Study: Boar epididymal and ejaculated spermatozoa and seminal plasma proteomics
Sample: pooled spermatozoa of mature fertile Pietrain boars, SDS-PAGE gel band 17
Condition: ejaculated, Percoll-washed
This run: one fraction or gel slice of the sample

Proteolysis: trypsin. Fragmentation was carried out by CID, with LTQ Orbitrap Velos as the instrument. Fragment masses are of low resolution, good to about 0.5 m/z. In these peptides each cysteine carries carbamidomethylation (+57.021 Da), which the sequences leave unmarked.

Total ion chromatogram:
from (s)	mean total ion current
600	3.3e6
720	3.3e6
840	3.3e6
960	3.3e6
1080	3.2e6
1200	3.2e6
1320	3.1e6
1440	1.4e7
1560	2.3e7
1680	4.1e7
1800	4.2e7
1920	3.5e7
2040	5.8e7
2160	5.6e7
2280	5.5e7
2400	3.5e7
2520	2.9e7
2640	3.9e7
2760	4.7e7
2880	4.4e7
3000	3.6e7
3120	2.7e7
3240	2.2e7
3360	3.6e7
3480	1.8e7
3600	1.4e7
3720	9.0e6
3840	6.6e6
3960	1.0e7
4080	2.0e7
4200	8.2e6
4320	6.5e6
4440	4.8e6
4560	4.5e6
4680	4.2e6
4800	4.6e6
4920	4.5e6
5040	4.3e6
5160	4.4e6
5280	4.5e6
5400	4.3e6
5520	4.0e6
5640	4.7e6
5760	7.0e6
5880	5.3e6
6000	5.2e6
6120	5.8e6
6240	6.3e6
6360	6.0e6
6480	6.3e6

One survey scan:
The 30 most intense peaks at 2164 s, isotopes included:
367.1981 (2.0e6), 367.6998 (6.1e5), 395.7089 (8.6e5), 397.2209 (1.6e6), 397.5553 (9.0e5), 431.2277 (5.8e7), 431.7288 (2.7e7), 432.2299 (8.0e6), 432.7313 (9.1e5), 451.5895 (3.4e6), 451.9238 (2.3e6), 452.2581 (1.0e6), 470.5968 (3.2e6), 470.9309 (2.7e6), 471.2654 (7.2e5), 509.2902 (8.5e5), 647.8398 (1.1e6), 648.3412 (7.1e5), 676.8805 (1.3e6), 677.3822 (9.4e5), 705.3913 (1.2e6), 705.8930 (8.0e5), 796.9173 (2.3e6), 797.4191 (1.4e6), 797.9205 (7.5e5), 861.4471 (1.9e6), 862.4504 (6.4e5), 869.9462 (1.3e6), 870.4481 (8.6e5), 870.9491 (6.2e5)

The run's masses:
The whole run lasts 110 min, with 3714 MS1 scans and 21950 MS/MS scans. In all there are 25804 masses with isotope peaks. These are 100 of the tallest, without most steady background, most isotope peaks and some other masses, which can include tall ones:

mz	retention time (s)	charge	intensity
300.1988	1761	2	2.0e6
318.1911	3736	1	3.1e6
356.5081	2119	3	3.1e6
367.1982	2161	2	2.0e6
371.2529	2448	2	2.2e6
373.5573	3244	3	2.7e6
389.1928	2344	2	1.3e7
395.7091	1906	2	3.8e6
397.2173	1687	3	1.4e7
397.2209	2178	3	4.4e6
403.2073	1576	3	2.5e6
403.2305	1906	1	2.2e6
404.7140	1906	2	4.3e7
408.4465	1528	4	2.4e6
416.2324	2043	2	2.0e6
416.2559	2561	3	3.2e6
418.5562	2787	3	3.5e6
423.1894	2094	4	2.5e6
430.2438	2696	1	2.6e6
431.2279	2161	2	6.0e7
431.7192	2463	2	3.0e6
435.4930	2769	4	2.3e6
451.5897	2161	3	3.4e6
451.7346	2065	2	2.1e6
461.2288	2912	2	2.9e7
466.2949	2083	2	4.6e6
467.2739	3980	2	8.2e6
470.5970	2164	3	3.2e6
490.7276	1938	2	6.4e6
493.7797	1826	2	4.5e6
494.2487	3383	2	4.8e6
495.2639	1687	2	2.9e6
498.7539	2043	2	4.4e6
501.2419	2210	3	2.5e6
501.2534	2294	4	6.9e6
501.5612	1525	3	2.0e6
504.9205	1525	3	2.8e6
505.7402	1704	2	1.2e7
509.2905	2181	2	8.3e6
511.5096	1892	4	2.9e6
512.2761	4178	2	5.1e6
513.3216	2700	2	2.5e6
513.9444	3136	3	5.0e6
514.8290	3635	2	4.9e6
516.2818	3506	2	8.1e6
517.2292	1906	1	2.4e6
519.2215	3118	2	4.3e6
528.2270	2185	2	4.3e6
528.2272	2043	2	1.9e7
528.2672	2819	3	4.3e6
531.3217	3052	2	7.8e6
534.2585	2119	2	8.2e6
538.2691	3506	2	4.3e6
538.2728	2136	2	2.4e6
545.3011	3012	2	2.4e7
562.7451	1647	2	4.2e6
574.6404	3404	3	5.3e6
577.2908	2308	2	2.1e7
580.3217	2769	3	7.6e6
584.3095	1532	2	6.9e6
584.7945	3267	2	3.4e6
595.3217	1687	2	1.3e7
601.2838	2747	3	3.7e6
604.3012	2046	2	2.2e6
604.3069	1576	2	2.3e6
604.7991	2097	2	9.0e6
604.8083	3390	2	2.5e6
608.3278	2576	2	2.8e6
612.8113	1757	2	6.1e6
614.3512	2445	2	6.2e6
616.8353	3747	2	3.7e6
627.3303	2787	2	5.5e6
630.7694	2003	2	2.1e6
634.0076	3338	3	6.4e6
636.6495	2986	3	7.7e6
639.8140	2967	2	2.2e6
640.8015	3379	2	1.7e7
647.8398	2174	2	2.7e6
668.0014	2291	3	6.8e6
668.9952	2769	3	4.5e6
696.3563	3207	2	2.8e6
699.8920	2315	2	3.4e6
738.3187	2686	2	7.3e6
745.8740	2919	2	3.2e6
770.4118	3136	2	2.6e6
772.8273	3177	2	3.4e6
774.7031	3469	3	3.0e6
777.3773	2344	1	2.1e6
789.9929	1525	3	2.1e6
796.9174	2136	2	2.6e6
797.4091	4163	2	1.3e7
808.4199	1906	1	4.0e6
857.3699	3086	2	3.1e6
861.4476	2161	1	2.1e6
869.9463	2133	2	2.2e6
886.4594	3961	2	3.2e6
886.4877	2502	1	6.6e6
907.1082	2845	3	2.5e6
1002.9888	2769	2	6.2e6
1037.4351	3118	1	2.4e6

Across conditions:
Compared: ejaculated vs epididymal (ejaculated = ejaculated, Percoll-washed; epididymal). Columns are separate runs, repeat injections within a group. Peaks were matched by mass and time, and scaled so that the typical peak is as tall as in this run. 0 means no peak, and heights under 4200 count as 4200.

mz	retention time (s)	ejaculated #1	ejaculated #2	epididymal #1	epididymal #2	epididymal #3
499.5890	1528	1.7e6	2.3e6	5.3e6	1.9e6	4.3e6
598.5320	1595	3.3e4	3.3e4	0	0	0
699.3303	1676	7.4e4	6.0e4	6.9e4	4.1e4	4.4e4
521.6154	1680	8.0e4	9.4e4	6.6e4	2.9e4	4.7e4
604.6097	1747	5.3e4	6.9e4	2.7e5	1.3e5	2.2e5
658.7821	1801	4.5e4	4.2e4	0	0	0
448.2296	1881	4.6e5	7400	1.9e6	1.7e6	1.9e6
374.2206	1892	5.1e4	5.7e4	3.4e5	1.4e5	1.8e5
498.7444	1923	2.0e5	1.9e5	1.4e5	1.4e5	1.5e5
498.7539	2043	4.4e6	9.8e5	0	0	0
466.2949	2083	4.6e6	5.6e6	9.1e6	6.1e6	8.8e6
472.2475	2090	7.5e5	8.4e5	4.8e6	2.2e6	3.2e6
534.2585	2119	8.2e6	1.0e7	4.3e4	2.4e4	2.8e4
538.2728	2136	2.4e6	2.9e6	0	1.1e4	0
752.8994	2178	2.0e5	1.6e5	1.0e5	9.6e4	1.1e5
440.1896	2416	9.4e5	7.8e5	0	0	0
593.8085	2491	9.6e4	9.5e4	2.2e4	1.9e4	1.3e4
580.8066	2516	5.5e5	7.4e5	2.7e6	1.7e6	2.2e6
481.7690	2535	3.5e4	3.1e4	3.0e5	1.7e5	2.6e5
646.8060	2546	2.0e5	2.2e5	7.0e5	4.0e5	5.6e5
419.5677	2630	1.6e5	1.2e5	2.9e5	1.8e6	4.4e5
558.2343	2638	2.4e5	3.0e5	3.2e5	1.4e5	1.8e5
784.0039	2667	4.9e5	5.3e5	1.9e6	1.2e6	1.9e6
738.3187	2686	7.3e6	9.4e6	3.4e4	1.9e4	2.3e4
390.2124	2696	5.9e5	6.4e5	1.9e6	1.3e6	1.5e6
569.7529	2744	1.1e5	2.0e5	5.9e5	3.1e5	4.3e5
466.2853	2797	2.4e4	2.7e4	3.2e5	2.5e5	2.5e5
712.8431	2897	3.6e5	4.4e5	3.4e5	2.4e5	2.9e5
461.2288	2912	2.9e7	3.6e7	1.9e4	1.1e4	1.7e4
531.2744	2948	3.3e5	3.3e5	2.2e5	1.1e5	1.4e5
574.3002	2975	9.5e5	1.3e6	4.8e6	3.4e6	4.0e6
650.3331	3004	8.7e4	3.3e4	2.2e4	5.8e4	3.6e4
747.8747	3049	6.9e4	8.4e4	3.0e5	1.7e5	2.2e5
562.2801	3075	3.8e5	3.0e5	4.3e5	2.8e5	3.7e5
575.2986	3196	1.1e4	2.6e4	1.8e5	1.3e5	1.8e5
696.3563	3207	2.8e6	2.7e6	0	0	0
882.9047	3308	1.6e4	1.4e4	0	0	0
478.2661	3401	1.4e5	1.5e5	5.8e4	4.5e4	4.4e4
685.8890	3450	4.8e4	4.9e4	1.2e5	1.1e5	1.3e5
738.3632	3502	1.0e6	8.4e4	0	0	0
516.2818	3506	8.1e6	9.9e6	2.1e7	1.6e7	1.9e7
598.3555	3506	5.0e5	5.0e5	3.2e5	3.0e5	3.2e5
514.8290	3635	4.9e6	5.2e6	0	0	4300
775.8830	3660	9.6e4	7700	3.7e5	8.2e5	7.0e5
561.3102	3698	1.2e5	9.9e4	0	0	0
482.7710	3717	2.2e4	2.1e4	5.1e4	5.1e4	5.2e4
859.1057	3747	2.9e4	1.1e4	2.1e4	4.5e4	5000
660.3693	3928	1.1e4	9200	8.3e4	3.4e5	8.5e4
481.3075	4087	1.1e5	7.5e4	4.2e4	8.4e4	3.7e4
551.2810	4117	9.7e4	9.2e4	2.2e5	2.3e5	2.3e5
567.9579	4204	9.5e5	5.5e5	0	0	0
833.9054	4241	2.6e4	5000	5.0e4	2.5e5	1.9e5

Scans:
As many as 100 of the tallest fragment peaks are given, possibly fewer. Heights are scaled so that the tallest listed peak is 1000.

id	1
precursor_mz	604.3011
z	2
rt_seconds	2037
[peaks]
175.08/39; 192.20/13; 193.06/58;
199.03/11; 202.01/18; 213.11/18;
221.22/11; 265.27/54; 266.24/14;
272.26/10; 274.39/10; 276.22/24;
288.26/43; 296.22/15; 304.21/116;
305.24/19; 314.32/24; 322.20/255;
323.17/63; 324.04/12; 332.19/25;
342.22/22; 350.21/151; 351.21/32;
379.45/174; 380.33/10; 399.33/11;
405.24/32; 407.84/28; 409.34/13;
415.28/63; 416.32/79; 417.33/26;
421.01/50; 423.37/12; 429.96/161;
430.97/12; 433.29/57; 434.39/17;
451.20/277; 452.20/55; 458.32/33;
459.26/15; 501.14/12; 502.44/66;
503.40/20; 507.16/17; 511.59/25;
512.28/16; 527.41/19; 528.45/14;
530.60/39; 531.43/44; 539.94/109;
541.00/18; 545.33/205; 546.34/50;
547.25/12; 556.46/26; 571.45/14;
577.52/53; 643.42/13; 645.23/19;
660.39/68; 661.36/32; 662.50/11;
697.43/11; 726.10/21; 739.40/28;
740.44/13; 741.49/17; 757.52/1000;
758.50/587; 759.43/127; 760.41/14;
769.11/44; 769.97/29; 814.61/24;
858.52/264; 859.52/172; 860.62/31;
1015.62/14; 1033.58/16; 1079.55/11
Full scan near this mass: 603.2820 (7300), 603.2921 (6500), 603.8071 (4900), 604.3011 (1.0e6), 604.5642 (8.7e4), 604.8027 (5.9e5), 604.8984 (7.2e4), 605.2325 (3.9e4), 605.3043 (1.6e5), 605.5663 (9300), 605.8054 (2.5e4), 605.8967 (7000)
Assignments:
175.08 → y1
288.26 → y2
322.20 → a3
332.19 → b3-H2O
350.21 → b3
351.21 → b3 isotope
379.45 → y6 2+
416.32 → y3
417.33 → y3 isotope
429.96 → y7 2+
433.29 → b4-H2O
434.39 → b4-H2O isotope
451.20 → b4
452.20 → b4 isotope
539.94 → y9 2+
545.33 → y4
546.34 → y4 isotope
660.39 → y5
661.36 → y5 isotope
739.40 → y6-H2O
757.52 → y6
758.50 → y6 isotope
858.52 → y7
859.52 → y7 isotope
Top hit: [+42.0106]-SGYTPDEKLR
How sure: firm

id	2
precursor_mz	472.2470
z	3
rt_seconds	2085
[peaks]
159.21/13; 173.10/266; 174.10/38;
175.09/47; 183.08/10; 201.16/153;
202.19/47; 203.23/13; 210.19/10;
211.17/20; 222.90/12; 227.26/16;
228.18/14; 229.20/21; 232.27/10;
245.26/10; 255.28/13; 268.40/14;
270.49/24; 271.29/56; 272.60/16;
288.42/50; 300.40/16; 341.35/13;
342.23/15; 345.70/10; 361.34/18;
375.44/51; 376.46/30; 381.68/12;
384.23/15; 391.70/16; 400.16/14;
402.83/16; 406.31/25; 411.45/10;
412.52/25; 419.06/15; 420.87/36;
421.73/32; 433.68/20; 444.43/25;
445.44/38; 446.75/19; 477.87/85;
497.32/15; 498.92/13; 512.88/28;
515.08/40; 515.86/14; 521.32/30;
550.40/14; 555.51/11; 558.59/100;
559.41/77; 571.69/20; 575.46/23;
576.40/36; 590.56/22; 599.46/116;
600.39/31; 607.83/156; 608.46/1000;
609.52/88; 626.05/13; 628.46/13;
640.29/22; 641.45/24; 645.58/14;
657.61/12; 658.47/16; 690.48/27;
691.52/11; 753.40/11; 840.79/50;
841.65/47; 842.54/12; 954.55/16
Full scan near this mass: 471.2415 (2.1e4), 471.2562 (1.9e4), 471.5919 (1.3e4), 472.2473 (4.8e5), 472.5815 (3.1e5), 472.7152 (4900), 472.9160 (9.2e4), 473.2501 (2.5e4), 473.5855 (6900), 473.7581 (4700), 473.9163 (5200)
Assignments:
173.10 → a2
201.16 → b2
271.29 → y2-NH3
288.42 → y2
375.44 → y3
420.87 → b8 2+
444.43 → y4-H2O
445.44 → y4-NH3
515.08 → y9 2+
558.59 → y10 2+ or y5-NH3
575.46 → y5
607.83 → y11 2+
690.48 → y6
691.52 → y6 isotope
Top hit: SLVSHSNDLSSLR
How sure: firm

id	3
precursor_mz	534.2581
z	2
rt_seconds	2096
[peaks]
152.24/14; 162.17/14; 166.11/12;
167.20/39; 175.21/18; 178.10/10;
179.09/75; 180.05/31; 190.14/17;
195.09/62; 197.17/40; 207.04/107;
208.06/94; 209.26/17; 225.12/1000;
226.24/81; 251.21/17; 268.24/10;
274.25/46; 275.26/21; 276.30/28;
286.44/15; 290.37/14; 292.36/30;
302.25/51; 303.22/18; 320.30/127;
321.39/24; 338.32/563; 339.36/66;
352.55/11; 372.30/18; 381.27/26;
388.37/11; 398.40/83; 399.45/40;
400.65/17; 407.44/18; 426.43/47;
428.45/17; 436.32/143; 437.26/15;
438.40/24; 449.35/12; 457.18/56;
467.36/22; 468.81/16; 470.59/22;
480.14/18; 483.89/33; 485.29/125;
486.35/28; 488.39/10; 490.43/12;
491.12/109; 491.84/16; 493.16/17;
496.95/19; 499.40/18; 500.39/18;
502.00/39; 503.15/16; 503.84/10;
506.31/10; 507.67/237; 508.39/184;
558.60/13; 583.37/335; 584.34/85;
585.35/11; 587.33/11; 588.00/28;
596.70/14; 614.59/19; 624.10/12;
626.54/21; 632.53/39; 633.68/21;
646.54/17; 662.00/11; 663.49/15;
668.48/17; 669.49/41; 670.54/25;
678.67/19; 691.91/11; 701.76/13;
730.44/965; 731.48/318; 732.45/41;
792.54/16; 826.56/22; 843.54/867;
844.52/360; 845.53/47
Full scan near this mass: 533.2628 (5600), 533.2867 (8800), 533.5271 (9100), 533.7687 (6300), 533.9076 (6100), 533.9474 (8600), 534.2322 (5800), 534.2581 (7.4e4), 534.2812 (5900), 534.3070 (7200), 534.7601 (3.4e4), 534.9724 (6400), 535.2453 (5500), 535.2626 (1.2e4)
Assignments:
197.17 → a2
207.04 → b2-H2O
225.12 → b2
276.30 → y2
292.36 → y4 2+
320.30 → b3-H2O
338.32 → b3
436.32 → y3
437.26 → y3 isotope
467.36 → b4-H2O
485.29 → b4
486.35 → b4 isotope
491.12 → y7 2+
583.37 → y4
584.34 → y4 isotope
632.53 → b5
633.68 → b5 isotope
730.44 → y5
731.48 → y5 isotope
826.56 → y6-NH3
843.54 → y6
844.52 → y6 isotope
Top hit: SHLFFCTR
How sure: firm

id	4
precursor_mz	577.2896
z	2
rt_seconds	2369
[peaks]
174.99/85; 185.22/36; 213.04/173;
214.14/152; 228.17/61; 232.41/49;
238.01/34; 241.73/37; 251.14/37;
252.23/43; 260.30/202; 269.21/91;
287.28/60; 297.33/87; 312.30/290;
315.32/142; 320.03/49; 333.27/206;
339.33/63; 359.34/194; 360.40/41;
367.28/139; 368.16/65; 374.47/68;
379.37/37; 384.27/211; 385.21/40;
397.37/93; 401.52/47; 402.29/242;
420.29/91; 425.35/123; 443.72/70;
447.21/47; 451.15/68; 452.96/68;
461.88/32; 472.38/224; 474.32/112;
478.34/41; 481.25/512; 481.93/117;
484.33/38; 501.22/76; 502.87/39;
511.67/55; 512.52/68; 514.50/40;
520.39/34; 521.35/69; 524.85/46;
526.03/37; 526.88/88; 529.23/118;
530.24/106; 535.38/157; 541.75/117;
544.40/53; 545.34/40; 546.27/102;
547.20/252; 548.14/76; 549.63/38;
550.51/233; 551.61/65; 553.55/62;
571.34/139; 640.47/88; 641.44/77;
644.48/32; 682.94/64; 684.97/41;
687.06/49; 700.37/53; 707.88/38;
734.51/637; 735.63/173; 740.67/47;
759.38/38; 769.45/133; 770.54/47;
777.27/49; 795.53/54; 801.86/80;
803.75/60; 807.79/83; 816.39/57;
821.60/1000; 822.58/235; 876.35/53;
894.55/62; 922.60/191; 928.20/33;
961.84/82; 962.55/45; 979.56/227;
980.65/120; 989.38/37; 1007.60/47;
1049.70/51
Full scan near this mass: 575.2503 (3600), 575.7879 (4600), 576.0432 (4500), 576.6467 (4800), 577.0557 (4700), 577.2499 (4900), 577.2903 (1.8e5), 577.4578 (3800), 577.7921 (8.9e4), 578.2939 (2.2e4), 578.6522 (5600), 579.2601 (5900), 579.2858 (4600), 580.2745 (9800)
Assignments:
260.30 → y2
315.32 → b4-H2O
333.27 → b4
359.34 → y3
360.40 → y3 isotope
402.29 → b5-H2O
420.29 → b5
474.32 → y4
481.25 → y9-H2O 2+
571.34 → y5
734.51 → y6
735.63 → y6 isotope
795.53 → b8
821.60 → y7
822.58 → y7 isotope
894.55 → b9
922.60 → y8
962.55 → y9-NH3
979.56 → y9
980.65 → y9 isotope
1007.60 → b10
1049.70 → y10-NH3
Top hit: SSGTSYPDVLK
How sure: firm

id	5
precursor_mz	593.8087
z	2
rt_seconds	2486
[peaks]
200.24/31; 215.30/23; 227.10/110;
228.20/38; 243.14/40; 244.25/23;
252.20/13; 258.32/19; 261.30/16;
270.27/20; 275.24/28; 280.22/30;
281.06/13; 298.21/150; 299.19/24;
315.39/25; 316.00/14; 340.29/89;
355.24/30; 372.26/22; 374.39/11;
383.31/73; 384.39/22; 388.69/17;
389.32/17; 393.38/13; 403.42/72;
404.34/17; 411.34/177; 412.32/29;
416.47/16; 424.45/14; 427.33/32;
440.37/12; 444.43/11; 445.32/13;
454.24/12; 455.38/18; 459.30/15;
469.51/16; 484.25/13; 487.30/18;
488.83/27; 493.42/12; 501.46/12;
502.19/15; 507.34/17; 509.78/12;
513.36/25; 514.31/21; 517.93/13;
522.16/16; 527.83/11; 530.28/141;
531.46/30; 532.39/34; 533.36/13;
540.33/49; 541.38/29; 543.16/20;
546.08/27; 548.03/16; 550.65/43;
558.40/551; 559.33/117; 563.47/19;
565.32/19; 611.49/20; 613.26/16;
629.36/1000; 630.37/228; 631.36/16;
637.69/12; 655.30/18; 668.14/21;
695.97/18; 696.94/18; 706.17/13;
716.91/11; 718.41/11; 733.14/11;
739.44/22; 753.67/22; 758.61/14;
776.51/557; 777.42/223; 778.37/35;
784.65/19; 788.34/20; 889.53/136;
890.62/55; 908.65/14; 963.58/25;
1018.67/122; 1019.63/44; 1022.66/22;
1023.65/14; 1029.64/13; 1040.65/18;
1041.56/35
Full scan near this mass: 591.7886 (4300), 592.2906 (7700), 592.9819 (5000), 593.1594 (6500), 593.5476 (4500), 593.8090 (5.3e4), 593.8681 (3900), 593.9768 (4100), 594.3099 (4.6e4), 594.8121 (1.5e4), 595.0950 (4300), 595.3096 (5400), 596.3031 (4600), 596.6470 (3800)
Assignments:
275.24 → y2
280.22 → b3-H2O
298.21 → b3
315.39 → y6 2+
383.31 → a4
403.42 → y4
404.34 → y4 isotope
411.34 → b4
412.32 → b4 isotope
532.39 → y5
533.36 → y5 isotope
540.33 → b5-H2O
558.40 → b5
559.33 → b5 isotope
611.49 → y6-H2O
629.36 → y6
630.37 → y6 isotope
776.51 → y7
777.42 → y7 isotope
889.53 → y8
890.62 → y8 isotope
1018.67 → y9
1019.63 → y9 isotope
1022.66 → b10-H2O
Top hit: APELFPEGAQK
How sure: firm

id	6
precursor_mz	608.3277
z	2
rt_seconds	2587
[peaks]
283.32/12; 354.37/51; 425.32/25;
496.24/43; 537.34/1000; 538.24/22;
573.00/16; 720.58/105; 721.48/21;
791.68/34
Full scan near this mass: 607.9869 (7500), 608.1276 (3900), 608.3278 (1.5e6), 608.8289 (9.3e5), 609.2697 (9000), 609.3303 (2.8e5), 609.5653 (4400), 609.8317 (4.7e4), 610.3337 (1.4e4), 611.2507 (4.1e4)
Assignments:
354.37 → b5
425.32 → b6
537.34 → y11 2+
720.58 → y6
721.48 → y6 isotope
791.68 → y7
Top hit: AAPGGAAPTIFSR
How sure: good

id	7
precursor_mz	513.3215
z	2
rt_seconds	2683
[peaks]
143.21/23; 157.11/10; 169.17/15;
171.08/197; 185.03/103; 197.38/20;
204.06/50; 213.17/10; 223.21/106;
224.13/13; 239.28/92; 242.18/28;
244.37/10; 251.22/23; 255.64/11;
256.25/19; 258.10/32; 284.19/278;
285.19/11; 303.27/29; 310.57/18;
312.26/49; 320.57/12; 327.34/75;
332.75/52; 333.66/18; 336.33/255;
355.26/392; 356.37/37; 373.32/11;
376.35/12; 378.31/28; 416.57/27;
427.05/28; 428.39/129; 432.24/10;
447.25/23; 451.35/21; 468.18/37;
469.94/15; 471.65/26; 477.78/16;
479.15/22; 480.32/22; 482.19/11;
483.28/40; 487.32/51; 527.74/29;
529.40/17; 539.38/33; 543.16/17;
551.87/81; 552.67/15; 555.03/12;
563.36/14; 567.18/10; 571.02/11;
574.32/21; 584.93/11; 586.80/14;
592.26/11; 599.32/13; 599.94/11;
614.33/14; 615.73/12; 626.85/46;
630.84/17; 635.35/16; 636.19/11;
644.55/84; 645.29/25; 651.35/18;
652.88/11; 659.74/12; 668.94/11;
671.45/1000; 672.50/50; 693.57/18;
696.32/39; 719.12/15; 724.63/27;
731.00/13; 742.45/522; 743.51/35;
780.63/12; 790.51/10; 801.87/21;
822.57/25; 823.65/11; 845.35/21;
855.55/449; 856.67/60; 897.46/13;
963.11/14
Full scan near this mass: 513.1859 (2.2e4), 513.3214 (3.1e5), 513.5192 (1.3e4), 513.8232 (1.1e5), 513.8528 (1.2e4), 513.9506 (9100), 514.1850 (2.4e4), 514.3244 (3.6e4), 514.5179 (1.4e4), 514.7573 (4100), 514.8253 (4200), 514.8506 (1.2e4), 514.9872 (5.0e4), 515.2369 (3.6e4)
Assignments:
143.21 → a2
171.08 → b2
204.06 → y2
284.19 → b3
303.27 → y3
336.33 → y7 2+
355.26 → b4
356.37 → b4 isotope
428.39 → y9 2+
487.32 → y5
539.38 → b6
574.32 → y6
671.45 → y7
672.50 → y7 isotope
742.45 → y8
743.51 → y8 isotope
822.57 → b9
823.65 → b9 isotope
855.55 → y9
856.67 → y9 isotope
Top hit: AVIAPSALVGK
How sure: firm

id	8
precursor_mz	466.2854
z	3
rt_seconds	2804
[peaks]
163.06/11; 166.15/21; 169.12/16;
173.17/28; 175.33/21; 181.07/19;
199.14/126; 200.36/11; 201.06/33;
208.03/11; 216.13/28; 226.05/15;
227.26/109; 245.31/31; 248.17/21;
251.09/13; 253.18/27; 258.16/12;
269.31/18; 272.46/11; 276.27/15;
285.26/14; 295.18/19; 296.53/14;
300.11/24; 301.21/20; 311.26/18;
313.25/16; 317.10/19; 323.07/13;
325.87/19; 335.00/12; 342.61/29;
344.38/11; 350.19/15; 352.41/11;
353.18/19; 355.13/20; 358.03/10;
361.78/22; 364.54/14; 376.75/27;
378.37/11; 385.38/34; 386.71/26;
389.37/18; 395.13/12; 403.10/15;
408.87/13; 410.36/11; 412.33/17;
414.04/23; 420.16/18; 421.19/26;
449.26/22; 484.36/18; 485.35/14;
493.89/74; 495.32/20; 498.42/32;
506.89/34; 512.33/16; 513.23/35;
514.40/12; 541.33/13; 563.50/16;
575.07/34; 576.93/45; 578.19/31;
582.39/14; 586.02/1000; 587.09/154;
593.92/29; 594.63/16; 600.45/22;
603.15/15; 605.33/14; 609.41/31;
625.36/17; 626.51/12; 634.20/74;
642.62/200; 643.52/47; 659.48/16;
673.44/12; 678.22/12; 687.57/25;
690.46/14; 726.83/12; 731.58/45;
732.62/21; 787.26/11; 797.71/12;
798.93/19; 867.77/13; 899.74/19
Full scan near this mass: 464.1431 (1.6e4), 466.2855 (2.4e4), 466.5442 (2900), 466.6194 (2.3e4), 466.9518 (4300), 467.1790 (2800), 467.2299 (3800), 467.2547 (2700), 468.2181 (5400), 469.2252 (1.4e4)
Assignments:
175.33 → y1
199.14 → a2
227.26 → b2
385.38 → y3
506.89 → b9 2+
586.02 → y10 2+
600.45 → y5
609.41 → b5-H2O
642.62 → y11 2+
Top hit: ILFRPVASQLPR
How sure: firm

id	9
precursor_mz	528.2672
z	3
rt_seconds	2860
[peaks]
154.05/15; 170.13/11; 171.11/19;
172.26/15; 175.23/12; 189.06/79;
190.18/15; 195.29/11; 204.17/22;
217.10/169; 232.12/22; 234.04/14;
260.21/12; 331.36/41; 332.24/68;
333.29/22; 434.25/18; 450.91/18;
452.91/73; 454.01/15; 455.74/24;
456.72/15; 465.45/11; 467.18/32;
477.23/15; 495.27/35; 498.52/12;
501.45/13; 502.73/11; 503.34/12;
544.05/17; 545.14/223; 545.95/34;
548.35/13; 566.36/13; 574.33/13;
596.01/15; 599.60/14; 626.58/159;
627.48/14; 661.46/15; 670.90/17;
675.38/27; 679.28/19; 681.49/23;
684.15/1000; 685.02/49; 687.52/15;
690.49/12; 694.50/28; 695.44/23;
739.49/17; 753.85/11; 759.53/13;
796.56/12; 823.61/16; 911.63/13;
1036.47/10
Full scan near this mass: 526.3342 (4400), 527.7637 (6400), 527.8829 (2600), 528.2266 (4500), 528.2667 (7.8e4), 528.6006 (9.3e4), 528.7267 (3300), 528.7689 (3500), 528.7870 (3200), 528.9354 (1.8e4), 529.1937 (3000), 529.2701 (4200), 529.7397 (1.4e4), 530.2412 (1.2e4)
Assignments:
189.06 → a2
217.10 → b2
332.24 → b3
452.91 → y7 2+
467.18 → a4
495.27 → b4
545.14 → y9 2+ or y4
626.58 → y10 2+
684.15 → y11 2+
Top hit: SEDYALPVYVDRR
How sure: firm

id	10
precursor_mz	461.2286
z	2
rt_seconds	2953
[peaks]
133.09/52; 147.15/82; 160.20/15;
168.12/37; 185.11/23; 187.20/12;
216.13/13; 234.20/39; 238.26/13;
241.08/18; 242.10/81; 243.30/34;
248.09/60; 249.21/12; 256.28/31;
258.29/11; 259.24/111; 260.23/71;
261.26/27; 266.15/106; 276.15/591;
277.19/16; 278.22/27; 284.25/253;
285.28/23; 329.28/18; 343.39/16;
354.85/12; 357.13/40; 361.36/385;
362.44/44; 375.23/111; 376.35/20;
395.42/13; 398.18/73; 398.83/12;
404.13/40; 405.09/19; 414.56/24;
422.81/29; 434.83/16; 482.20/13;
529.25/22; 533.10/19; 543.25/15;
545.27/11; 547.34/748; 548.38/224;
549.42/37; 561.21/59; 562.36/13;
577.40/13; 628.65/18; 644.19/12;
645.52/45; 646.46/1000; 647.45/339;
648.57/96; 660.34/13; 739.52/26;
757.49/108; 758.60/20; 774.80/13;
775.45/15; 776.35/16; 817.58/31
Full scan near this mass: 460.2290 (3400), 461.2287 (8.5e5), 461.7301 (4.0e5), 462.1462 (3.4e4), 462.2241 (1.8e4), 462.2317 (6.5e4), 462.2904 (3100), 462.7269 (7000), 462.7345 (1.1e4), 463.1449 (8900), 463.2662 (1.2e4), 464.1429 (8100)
Assignments:
147.15 → y1
242.10 → y2-H2O
248.09 → a2
260.23 → y2
276.15 → b2
357.13 → b3-H2O
361.36 → y3
362.44 → y3 isotope
375.23 → b3
376.35 → b3 isotope
547.34 → y4
548.38 → y4 isotope
561.21 → b4
562.36 → b4 isotope
646.46 → y5
647.45 → y5 isotope
757.49 → b6-H2O
758.60 → b6-H2O isotope
Top hit: DCVWTIK
How sure: firm

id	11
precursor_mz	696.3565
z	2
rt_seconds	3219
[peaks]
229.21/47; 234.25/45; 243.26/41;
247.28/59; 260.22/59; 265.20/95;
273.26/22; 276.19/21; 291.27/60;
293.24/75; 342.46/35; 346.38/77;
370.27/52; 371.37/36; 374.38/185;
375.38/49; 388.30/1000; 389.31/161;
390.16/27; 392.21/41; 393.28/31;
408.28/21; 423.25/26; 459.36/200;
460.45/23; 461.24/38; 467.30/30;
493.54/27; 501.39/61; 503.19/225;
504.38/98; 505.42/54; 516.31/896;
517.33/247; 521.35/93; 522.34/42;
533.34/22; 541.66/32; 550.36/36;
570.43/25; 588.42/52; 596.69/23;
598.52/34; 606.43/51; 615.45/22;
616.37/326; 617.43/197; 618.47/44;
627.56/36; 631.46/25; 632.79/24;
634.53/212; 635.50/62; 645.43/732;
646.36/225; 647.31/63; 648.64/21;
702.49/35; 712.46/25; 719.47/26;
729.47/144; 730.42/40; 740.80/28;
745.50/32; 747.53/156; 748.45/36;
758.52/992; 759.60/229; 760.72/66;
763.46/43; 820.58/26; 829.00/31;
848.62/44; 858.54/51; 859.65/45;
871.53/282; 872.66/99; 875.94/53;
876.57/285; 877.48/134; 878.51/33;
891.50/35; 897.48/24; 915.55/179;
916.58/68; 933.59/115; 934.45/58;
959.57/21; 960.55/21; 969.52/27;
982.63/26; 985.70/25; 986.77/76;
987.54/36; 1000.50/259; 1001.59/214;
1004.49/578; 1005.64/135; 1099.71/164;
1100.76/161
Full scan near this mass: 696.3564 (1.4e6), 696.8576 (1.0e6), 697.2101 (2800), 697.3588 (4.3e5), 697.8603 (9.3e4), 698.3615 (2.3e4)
Assignments:
234.25 → y2
265.20 → a2
273.26 → y3-H2O
291.27 → y3
293.24 → b2
370.27 → y4-H2O
374.38 → b3-H2O
375.38 → b3-H2O isotope
388.30 → y4
389.31 → y4 isotope
392.21 → b3
459.36 → y5
460.45 → y5 isotope
516.31 → y6
517.33 → y6 isotope
521.35 → b4
522.34 → b4 isotope
606.43 → a5
616.37 → b5-H2O
634.53 → b5
635.50 → b5 isotope
645.43 → y7
646.36 → y7 isotope
729.47 → b6-H2O
730.42 → b6-H2O isotope
747.53 → b6
748.45 → b6 isotope
758.52 → y8
759.60 → y8 isotope
858.54 → b7-H2O
871.53 → y9
872.66 → y9 isotope
876.57 → b7
877.48 → b7 isotope
915.55 → b8-H2O
916.58 → b8-H2O isotope
933.59 → b8
934.45 → b8 isotope
982.63 → y10-H2O
1000.50 → y10
1004.49 → b9
1005.64 → b9 isotope
1099.71 → y11
Top hit: EYVEILEGAPGSK
How sure: firm

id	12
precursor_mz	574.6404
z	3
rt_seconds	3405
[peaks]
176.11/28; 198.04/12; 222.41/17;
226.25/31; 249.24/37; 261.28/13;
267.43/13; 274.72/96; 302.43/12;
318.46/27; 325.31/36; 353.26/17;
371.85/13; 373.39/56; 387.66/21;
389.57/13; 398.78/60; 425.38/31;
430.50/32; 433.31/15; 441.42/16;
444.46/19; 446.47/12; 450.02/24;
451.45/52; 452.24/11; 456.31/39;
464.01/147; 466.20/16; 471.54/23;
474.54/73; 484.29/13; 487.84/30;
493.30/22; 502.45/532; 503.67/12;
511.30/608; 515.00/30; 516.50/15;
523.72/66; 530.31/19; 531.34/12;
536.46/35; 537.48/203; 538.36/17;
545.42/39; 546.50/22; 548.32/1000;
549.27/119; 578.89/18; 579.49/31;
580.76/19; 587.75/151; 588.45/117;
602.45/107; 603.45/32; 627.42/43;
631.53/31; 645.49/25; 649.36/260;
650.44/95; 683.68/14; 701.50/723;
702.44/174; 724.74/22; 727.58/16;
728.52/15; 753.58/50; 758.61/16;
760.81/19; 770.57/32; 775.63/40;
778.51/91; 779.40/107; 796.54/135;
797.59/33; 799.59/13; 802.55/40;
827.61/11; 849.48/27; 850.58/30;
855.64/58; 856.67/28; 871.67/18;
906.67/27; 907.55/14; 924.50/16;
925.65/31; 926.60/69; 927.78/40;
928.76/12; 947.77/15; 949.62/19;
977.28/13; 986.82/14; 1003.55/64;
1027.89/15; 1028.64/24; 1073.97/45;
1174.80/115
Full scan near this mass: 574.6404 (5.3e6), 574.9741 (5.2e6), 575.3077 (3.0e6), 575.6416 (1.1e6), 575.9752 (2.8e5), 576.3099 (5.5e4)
Assignments:
226.25 → y4 2+
274.72 → y5 2+
325.31 → y6 2+
398.78 → y7 2+
464.01 → b10 2+
502.45 → y10-H2O 2+
511.30 → y10 2+
537.48 → b11 2+
545.42 → b5
548.32 → y5
549.27 → y5 isotope
587.75 → b12 2+
602.45 → b6
603.45 → b6 isotope
649.36 → y6
650.44 → y6 isotope
701.50 → b7
702.44 → b7 isotope
778.51 → y7-H2O
779.40 → y7-NH3 or b16-H2O 2+
796.54 → y7
849.48 → y8-H2O
855.64 → b9
856.67 → b9 isotope
926.60 → b10
927.78 → b10 isotope
1003.55 → y10-H2O
1174.80 → b12
Top hit: KGVLFGVPGAFTPGCSK
How sure: firm

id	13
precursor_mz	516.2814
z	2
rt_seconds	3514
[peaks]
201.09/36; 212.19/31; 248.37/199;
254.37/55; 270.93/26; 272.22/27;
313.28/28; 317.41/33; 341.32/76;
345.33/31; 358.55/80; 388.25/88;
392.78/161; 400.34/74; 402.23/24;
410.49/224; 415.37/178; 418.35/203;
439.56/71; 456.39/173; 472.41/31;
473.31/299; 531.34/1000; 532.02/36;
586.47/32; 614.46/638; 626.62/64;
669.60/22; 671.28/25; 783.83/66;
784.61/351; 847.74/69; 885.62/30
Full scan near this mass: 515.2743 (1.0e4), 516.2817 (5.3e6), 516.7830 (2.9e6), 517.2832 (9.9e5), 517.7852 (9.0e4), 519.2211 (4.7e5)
Assignments:
248.37 → y2
317.41 → a3
345.33 → b3
400.34 → y4-H2O
402.23 → b4
418.35 → y4
473.31 → a5
531.34 → y5
586.47 → a6
614.46 → b6
669.60 → y7-H2O
784.61 → b8
885.62 → b9
Top hit: LACGVIGITQ
How sure: firm

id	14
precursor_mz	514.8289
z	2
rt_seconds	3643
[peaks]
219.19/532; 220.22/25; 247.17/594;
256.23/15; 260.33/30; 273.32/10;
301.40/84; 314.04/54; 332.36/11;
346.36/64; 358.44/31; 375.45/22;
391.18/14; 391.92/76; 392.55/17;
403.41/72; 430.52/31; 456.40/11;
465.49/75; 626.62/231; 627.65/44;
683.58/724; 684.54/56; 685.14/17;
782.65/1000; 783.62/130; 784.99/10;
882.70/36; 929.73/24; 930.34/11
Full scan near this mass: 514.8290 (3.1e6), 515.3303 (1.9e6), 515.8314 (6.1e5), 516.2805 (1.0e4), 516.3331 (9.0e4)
Assignments:
219.19 → a2
247.17 → b2
260.33 → y2
314.04 → y6 2+
346.36 → b3
375.45 → a4
391.92 → y8 2+
403.41 → b4
430.52 → y4
465.49 → y9 2+
626.62 → y6
627.65 → y6 isotope
683.58 → y7
684.54 → y7 isotope
782.65 → y8
783.62 → y8 isotope
882.70 → b9
929.73 → y9
Top hit: VFVGPVGLIK
How sure: firm

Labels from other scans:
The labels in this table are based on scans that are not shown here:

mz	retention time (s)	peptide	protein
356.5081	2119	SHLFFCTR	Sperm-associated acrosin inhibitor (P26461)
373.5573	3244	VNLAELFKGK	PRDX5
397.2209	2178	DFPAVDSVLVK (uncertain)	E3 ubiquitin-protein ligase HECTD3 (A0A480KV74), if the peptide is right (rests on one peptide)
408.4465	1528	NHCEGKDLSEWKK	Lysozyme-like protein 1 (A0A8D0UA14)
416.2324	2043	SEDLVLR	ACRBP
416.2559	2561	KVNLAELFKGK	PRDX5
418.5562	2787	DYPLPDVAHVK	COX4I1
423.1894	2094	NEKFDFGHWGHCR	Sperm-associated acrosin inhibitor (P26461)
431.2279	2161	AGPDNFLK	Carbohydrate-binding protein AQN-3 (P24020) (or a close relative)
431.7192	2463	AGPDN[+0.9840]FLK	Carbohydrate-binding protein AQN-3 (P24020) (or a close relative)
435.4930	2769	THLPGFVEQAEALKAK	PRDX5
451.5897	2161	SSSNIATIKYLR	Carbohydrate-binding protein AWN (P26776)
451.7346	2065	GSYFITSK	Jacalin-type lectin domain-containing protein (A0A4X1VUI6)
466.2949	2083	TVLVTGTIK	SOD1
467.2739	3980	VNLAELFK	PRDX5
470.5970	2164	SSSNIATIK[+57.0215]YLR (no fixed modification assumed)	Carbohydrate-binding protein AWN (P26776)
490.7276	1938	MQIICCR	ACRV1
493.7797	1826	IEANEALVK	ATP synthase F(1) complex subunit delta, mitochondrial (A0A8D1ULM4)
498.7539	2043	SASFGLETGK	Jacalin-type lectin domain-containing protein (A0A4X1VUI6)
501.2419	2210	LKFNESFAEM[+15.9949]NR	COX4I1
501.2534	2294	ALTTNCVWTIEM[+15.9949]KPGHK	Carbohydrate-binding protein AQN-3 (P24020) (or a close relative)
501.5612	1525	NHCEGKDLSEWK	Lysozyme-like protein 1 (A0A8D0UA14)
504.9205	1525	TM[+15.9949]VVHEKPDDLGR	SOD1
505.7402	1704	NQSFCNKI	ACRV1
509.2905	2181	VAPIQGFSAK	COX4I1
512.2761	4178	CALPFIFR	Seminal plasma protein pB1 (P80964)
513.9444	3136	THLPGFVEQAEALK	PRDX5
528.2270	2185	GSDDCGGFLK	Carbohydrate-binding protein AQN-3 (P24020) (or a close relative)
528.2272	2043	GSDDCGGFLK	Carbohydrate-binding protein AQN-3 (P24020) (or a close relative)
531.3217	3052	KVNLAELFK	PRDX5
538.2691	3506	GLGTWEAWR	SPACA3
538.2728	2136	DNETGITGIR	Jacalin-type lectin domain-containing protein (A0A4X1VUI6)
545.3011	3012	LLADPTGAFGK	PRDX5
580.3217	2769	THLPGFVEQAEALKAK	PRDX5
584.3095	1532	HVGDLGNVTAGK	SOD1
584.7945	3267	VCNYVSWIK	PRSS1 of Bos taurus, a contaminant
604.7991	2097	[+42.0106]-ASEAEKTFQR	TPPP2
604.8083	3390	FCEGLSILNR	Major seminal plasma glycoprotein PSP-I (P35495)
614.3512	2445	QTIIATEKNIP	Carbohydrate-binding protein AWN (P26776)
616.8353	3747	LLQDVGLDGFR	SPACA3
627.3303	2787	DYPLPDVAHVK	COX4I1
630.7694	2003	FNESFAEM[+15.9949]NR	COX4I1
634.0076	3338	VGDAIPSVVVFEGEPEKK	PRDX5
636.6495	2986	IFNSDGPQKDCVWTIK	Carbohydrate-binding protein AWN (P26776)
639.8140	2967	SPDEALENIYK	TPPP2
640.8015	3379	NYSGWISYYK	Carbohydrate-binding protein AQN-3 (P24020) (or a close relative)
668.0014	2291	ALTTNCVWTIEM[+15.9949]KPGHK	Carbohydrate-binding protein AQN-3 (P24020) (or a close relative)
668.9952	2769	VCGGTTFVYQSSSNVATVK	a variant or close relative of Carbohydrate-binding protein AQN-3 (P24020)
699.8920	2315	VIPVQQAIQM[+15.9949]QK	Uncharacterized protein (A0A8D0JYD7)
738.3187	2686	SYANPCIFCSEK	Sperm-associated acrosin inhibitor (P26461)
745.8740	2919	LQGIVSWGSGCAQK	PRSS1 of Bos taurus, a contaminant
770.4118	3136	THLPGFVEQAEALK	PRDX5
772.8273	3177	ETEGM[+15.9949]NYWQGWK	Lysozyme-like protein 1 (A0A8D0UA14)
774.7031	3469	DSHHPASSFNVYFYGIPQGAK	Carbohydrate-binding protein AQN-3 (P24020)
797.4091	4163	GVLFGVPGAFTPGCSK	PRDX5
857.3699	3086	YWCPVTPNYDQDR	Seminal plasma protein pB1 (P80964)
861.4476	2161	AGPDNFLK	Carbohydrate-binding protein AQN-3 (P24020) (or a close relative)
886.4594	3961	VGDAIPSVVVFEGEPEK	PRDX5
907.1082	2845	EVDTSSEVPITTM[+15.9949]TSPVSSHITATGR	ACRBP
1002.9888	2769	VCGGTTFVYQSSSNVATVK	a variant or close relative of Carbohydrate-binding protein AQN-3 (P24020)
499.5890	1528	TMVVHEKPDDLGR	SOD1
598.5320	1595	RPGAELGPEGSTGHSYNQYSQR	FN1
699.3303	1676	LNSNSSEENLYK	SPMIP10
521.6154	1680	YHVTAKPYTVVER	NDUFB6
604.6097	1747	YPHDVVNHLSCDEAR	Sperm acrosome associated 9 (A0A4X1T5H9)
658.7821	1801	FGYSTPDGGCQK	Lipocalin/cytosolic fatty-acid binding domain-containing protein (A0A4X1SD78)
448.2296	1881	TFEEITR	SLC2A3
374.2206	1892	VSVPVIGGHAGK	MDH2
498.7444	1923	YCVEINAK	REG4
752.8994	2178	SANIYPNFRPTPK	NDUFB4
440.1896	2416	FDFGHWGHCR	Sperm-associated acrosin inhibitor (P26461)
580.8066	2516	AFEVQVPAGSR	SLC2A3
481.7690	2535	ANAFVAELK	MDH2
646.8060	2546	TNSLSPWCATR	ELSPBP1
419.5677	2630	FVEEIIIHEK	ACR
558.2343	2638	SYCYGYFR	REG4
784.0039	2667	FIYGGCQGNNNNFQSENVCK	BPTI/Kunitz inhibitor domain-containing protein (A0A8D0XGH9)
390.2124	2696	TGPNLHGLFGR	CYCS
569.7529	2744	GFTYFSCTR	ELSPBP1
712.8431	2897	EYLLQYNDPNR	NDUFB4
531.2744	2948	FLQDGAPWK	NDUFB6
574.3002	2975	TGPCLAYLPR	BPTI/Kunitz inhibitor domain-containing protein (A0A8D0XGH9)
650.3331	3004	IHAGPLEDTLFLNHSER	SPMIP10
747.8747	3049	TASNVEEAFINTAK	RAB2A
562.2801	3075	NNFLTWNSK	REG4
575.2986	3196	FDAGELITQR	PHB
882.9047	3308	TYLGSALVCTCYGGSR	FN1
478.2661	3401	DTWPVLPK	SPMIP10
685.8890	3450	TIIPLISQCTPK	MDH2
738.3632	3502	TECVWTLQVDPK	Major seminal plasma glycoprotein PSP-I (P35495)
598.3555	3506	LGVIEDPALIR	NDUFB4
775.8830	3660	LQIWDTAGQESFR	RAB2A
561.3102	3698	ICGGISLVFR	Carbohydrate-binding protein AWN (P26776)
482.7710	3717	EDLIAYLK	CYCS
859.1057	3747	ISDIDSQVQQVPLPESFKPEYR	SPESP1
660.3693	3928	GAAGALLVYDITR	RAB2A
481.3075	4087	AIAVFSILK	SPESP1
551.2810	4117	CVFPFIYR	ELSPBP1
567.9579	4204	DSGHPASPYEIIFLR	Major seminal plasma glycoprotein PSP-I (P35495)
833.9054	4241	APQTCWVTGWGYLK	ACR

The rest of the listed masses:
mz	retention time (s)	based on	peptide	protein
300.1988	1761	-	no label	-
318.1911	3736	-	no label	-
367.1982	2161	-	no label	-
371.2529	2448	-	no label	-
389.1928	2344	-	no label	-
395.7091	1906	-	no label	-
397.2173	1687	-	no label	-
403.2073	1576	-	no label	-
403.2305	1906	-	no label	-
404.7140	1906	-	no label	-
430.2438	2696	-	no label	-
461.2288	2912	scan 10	DCVWTIK	Carbohydrate-binding protein AWN (P26776)
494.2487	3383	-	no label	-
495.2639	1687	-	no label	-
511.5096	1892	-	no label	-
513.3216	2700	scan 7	AVIAPSALVGK	NDUFB11
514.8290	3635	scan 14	VFVGPVGLIK	Jacalin-type lectin domain-containing protein (A0A4X1VUI6)
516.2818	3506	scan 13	LACGVIGITQ	SOD1
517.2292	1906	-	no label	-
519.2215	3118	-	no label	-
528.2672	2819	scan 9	SEDYALPVYVDRR	COX4I1
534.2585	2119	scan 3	SHLFFCTR	Sperm-associated acrosin inhibitor (P26461)
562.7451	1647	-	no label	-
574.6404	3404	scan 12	KGVLFGVPGAFTPGCSK	PRDX5
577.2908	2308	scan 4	SSGTSYPDVLK	PRSS1 of Bos taurus, a contaminant
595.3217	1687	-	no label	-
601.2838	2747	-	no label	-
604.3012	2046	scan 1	[+42.0106]-SGYTPDEKLR	NDUFB6
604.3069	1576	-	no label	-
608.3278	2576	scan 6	AAPGGAAPTIFSR	HINT2
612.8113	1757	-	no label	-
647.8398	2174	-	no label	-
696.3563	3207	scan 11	EYVEILEGAPGSK	Major seminal plasma glycoprotein PSP-I (P35495)
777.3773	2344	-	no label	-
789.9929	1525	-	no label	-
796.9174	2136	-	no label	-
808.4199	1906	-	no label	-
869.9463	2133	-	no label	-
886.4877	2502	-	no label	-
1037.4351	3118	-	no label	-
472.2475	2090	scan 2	SLVSHSNDLSSLR	Sperm acrosome associated 9 (A0A4X1T5H9)
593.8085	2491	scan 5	APELFPEGAQK	Lipocalin/cytosolic fatty-acid binding domain-containing protein (A0A4X1SD78)
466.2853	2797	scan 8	ILFRPVASQLPR	PHB

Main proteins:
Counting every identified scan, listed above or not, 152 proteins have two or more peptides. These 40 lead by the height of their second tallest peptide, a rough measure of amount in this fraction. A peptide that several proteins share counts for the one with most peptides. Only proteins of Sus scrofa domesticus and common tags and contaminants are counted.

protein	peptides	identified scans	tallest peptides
Carbohydrate-binding protein AQN-3 (P24020)	19	357	6.0e7 1.9e7 1.7e7
Peroxiredoxin-5 (PRDX5, A0A8D1M4N8)	22	469	2.4e7 1.3e7 1.1e7
Carbohydrate-binding protein AWN (P26776)	16	234	2.9e7 7.7e6 6.2e6
Sperm-associated acrosin inhibitor (P26461)	12	117	8.2e6 7.3e6 2.5e6
Superoxide dismutase [Cu-Zn] (SOD1, P04178)	13	113	8.1e6 6.9e6 4.6e6
Acrosomal vesicle protein 1 (ACRV1, D3K5J6)	7	76	1.2e7 6.4e6 8.5e5
Cytochrome c oxidase subunit 4 (COX4I1, A0A5G2QPD2)	15	129	8.3e6 5.5e6 4.3e6
Jacalin-type lectin domain-containing protein (A0A4X1VUI6)	8	72	4.9e6 4.4e6 2.4e6
Sperm acrosome membrane-associated protein 3 (SPACA3, A0A8D0NQ40)	8	67	4.3e6 3.7e6 6.7e5
Serine protease 1 (PRSS1, P00760, Bos taurus), a common contaminant	7	95	2.1e7 3.4e6 3.2e6
Seminal plasma protein pB1 (P80964)	7	68	5.1e6 3.1e6 1.2e6
Major seminal plasma glycoprotein PSP-I (P35495)	15	157	2.8e6 2.5e6 1.6e6
Lysozyme-like protein 1 (LOC100517051, A0A8D0UA14)	12	109	3.4e6 2.4e6 2.0e6
Tubulin polymerization promoting protein family member 2 (TPPP2, A0A8D0QLY7)	17	112	9.0e6 2.2e6 1.3e6
Acrosin-binding protein (ACRBP, Q29016)	17	148	2.5e6 2.0e6 1.4e6
Nucleoside diphosphate kinase B (NME2, Q2EN76)	13	69	2.1e6 1.6e6 1.2e6
Vesicle associated membrane protein 3 (VAMP3, A0A287BEC7)	9	64	1.6e6 1.1e6 1.0e6
Testis expressed 54 (TEX54, A0A8W4FMD0)	8	30	1.7e6 1.1e6 3.5e5
Histone H3.3 (H3-3A, Q71LE2)	3	12	2.4e6 1.1e6 0
NADH dehydrogenase [ubiquinone] 1 alpha subcomplex subunit 12 (NDUFA12, A0A4X1SJF2)	13	85	1.4e6 1.0e6 8.8e5
Histone H2A (A0A4X1SJ18)	3	17	3.7e6 9.7e5 7.0e4
BPTI/Kunitz inhibitor domain-containing protein (A0A8D0XGH9)	10	57	1.4e6 9.5e5 4.9e5
ATP synthase F(1) complex subunit delta, mitochondrial (A0A8D1ULM4)	4	28	4.5e6 7.9e5 4.8e5
NADH dehydrogenase [ubiquinone] 1 alpha subcomplex subunit 7 (NDUFA7, A0A8W4F7N8)	6	29	1.4e6 7.5e5 7.5e5
Cytochrome c oxidase subunit 5B, mitochondrial (COX5B, Q5S3G4)	6	33	8.6e5 6.7e5 4.5e5
MICOS complex subunit (APOO, A0A8D1MC70)	7	30	1.2e6 6.7e5 5.9e5
Isoaspartyl peptidase/L-asparaginase (ASRGL1, A0A4X1VGM4)	7	19	7.3e5 6.1e5 2.3e5
NADH dehydrogenase [ubiquinone] 1 alpha subcomplex subunit 13 (A0A4X1U4M8)	13	93	1.1e6 6.0e5 5.6e5
NADH dehydrogenase [ubiquinone] 1 beta subcomplex subunit 6 (NDUFB6, Q29259)	8	23	2.2e6 6.0e5 3.3e5
Major seminal plasma glycoprotein PSP-II (P35496)	4	27	7.9e5 5.8e5 3.0e4
HIT domain-containing protein (A0A4X1ULA3)	3	21	9.9e5 5.6e5 9.8e4
Lysozyme like 6 (LYZL6, A0A8D0MBH6)	8	49	1.2e6 5.2e5 3.8e5
Testis expressed 43 (SPMIP10, A0A8D1APA3)	9	36	5.2e5 5.1e5 3.6e5
Orthologue of H. sapiens chromosome 20 open reading frame 85 (C20orf85) (C17H20orf85, A5GFM8)	4	16	5.9e5 5.0e5 2.6e5
IZUMO family member 4 (A0A4X1VU45)	7	38	4.7e5 4.6e5 4.3e5
Solute carrier family 2, facilitated glucose transporter member 3 (SLC2A3, O62787)	2	6	5.5e5 4.6e5
Lysozyme like 4 (LYZL4, A0A8D1GZ77)	7	45	1.5e6 4.5e5 4.4e5
Histone H2B (A0A8D0YGI3)	7	16	2.4e6 4.5e5 1.2e5
Zona pellucida-binding protein 1 (ZPBP, Q29108)	8	22	1.4e6 4.2e5 3.6e5
UPAR/Ly6 domain-containing protein (A0A8D2C2K2)	5	28	5.3e5 4.1e5 2.3e5

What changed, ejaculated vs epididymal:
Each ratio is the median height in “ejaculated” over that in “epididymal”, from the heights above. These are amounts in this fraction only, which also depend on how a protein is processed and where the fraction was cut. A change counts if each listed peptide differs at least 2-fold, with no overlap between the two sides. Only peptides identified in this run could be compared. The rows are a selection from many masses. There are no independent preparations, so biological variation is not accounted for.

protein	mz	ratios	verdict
Carbohydrate-binding protein AWN (P26776)	461.2288, 561.3102	1900, over 26	higher in ejaculated
Jacalin-type lectin domain-containing protein (A0A4X1VUI6)	514.8290, 498.7539, 538.2728	over 1200, over 640, over 630	higher in ejaculated
Sperm-associated acrosin inhibitor (P26461)	534.2585, 738.3187, 440.1896	320, 360, over 200	higher in ejaculated
Major seminal plasma glycoprotein PSP-I (P35495)	696.3563, 738.3632, 567.9579	over 650, over 130, over 180	higher in ejaculated, not detected in epididymal
Lipocalin/cytosolic fatty-acid binding domain-containing protein (A0A4X1SD78)	593.8085, 658.7821	5, over 10	higher in ejaculated
Fibronectin (FN1, A0A8D1VDG8)	598.5320, 882.9047	over 7.9, over 3.6	higher in ejaculated, not detected in epididymal
NADH dehydrogenase [ubiquinone] 1 beta subcomplex subunit 6 (NDUFB6, Q29259)	531.2744, 521.6154	2.4, 1.9	no clear change
Testis expressed 43 (SPMIP10, A0A8D1APA3)	478.2661, 650.3331, 699.3303	3.2, 1.7, 1.52	no clear change
Sperm equatorial segment protein 1 (SPESP1, A0A8D1HK53)	481.3075, 859.1057	2.2, 0.95	no clear change
NADH dehydrogenase [ubiquinone] 1 beta subcomplex subunit 4 (NDUFB4, A0A8D1I4J9)	598.3555, 712.8431, 752.8994	1.6, 1.4, 1.8	no clear change
Rerating family member 4 (REG4, A0A8D1F7Q1)	562.2801, 558.2343, 498.7444	0.92, 1.5, 1.4	no clear change
Superoxide dismutase [Cu-Zn] (SOD1, P04178)	516.2818, 466.2949, 499.5890	0.47, 0.58, 0.47	no clear change
Cytochrome c (CYCS, P62895)	390.2124, 482.7710	0.41, 0.42	lower in ejaculated
Epididymal sperm-binding protein 1 (ELSPBP1, Q7YR83)	646.8060, 569.7529, 551.2810	0.38, 0.36, 0.41	lower in ejaculated
Malate dehydrogenase, mitochondrial (MDH2, P00346)	374.2206, 685.8890, 481.7690	0.3, 0.4, 0.13	lower in ejaculated
BPTI/Kunitz inhibitor domain-containing protein (A0A8D0XGH9)	574.3002, 784.0039	0.28, 0.27	lower in ejaculated
Sperm acrosome associated 9 (A0A4X1T5H9)	472.2475, 604.6097	0.248, 0.28	lower in ejaculated
Solute carrier family 2, facilitated glucose transporter member 3 (SLC2A3, O62787)	580.8066, 448.2296	0.29, 0.12	lower in ejaculated
Acrosin (ACR, P08001)	419.5677, 833.9054	0.32, 0.082	lower in ejaculated
RAB2A, member RAS oncogene family (RAB2A, A0A0B8RSC2)	775.8830, 747.8747, 660.3693	0.074, 0.35, 0.12	lower in ejaculated
Prohibitin (PHB, A0A0B8RZA3)	466.2853, 575.2986	0.1, 0.1	lower in ejaculated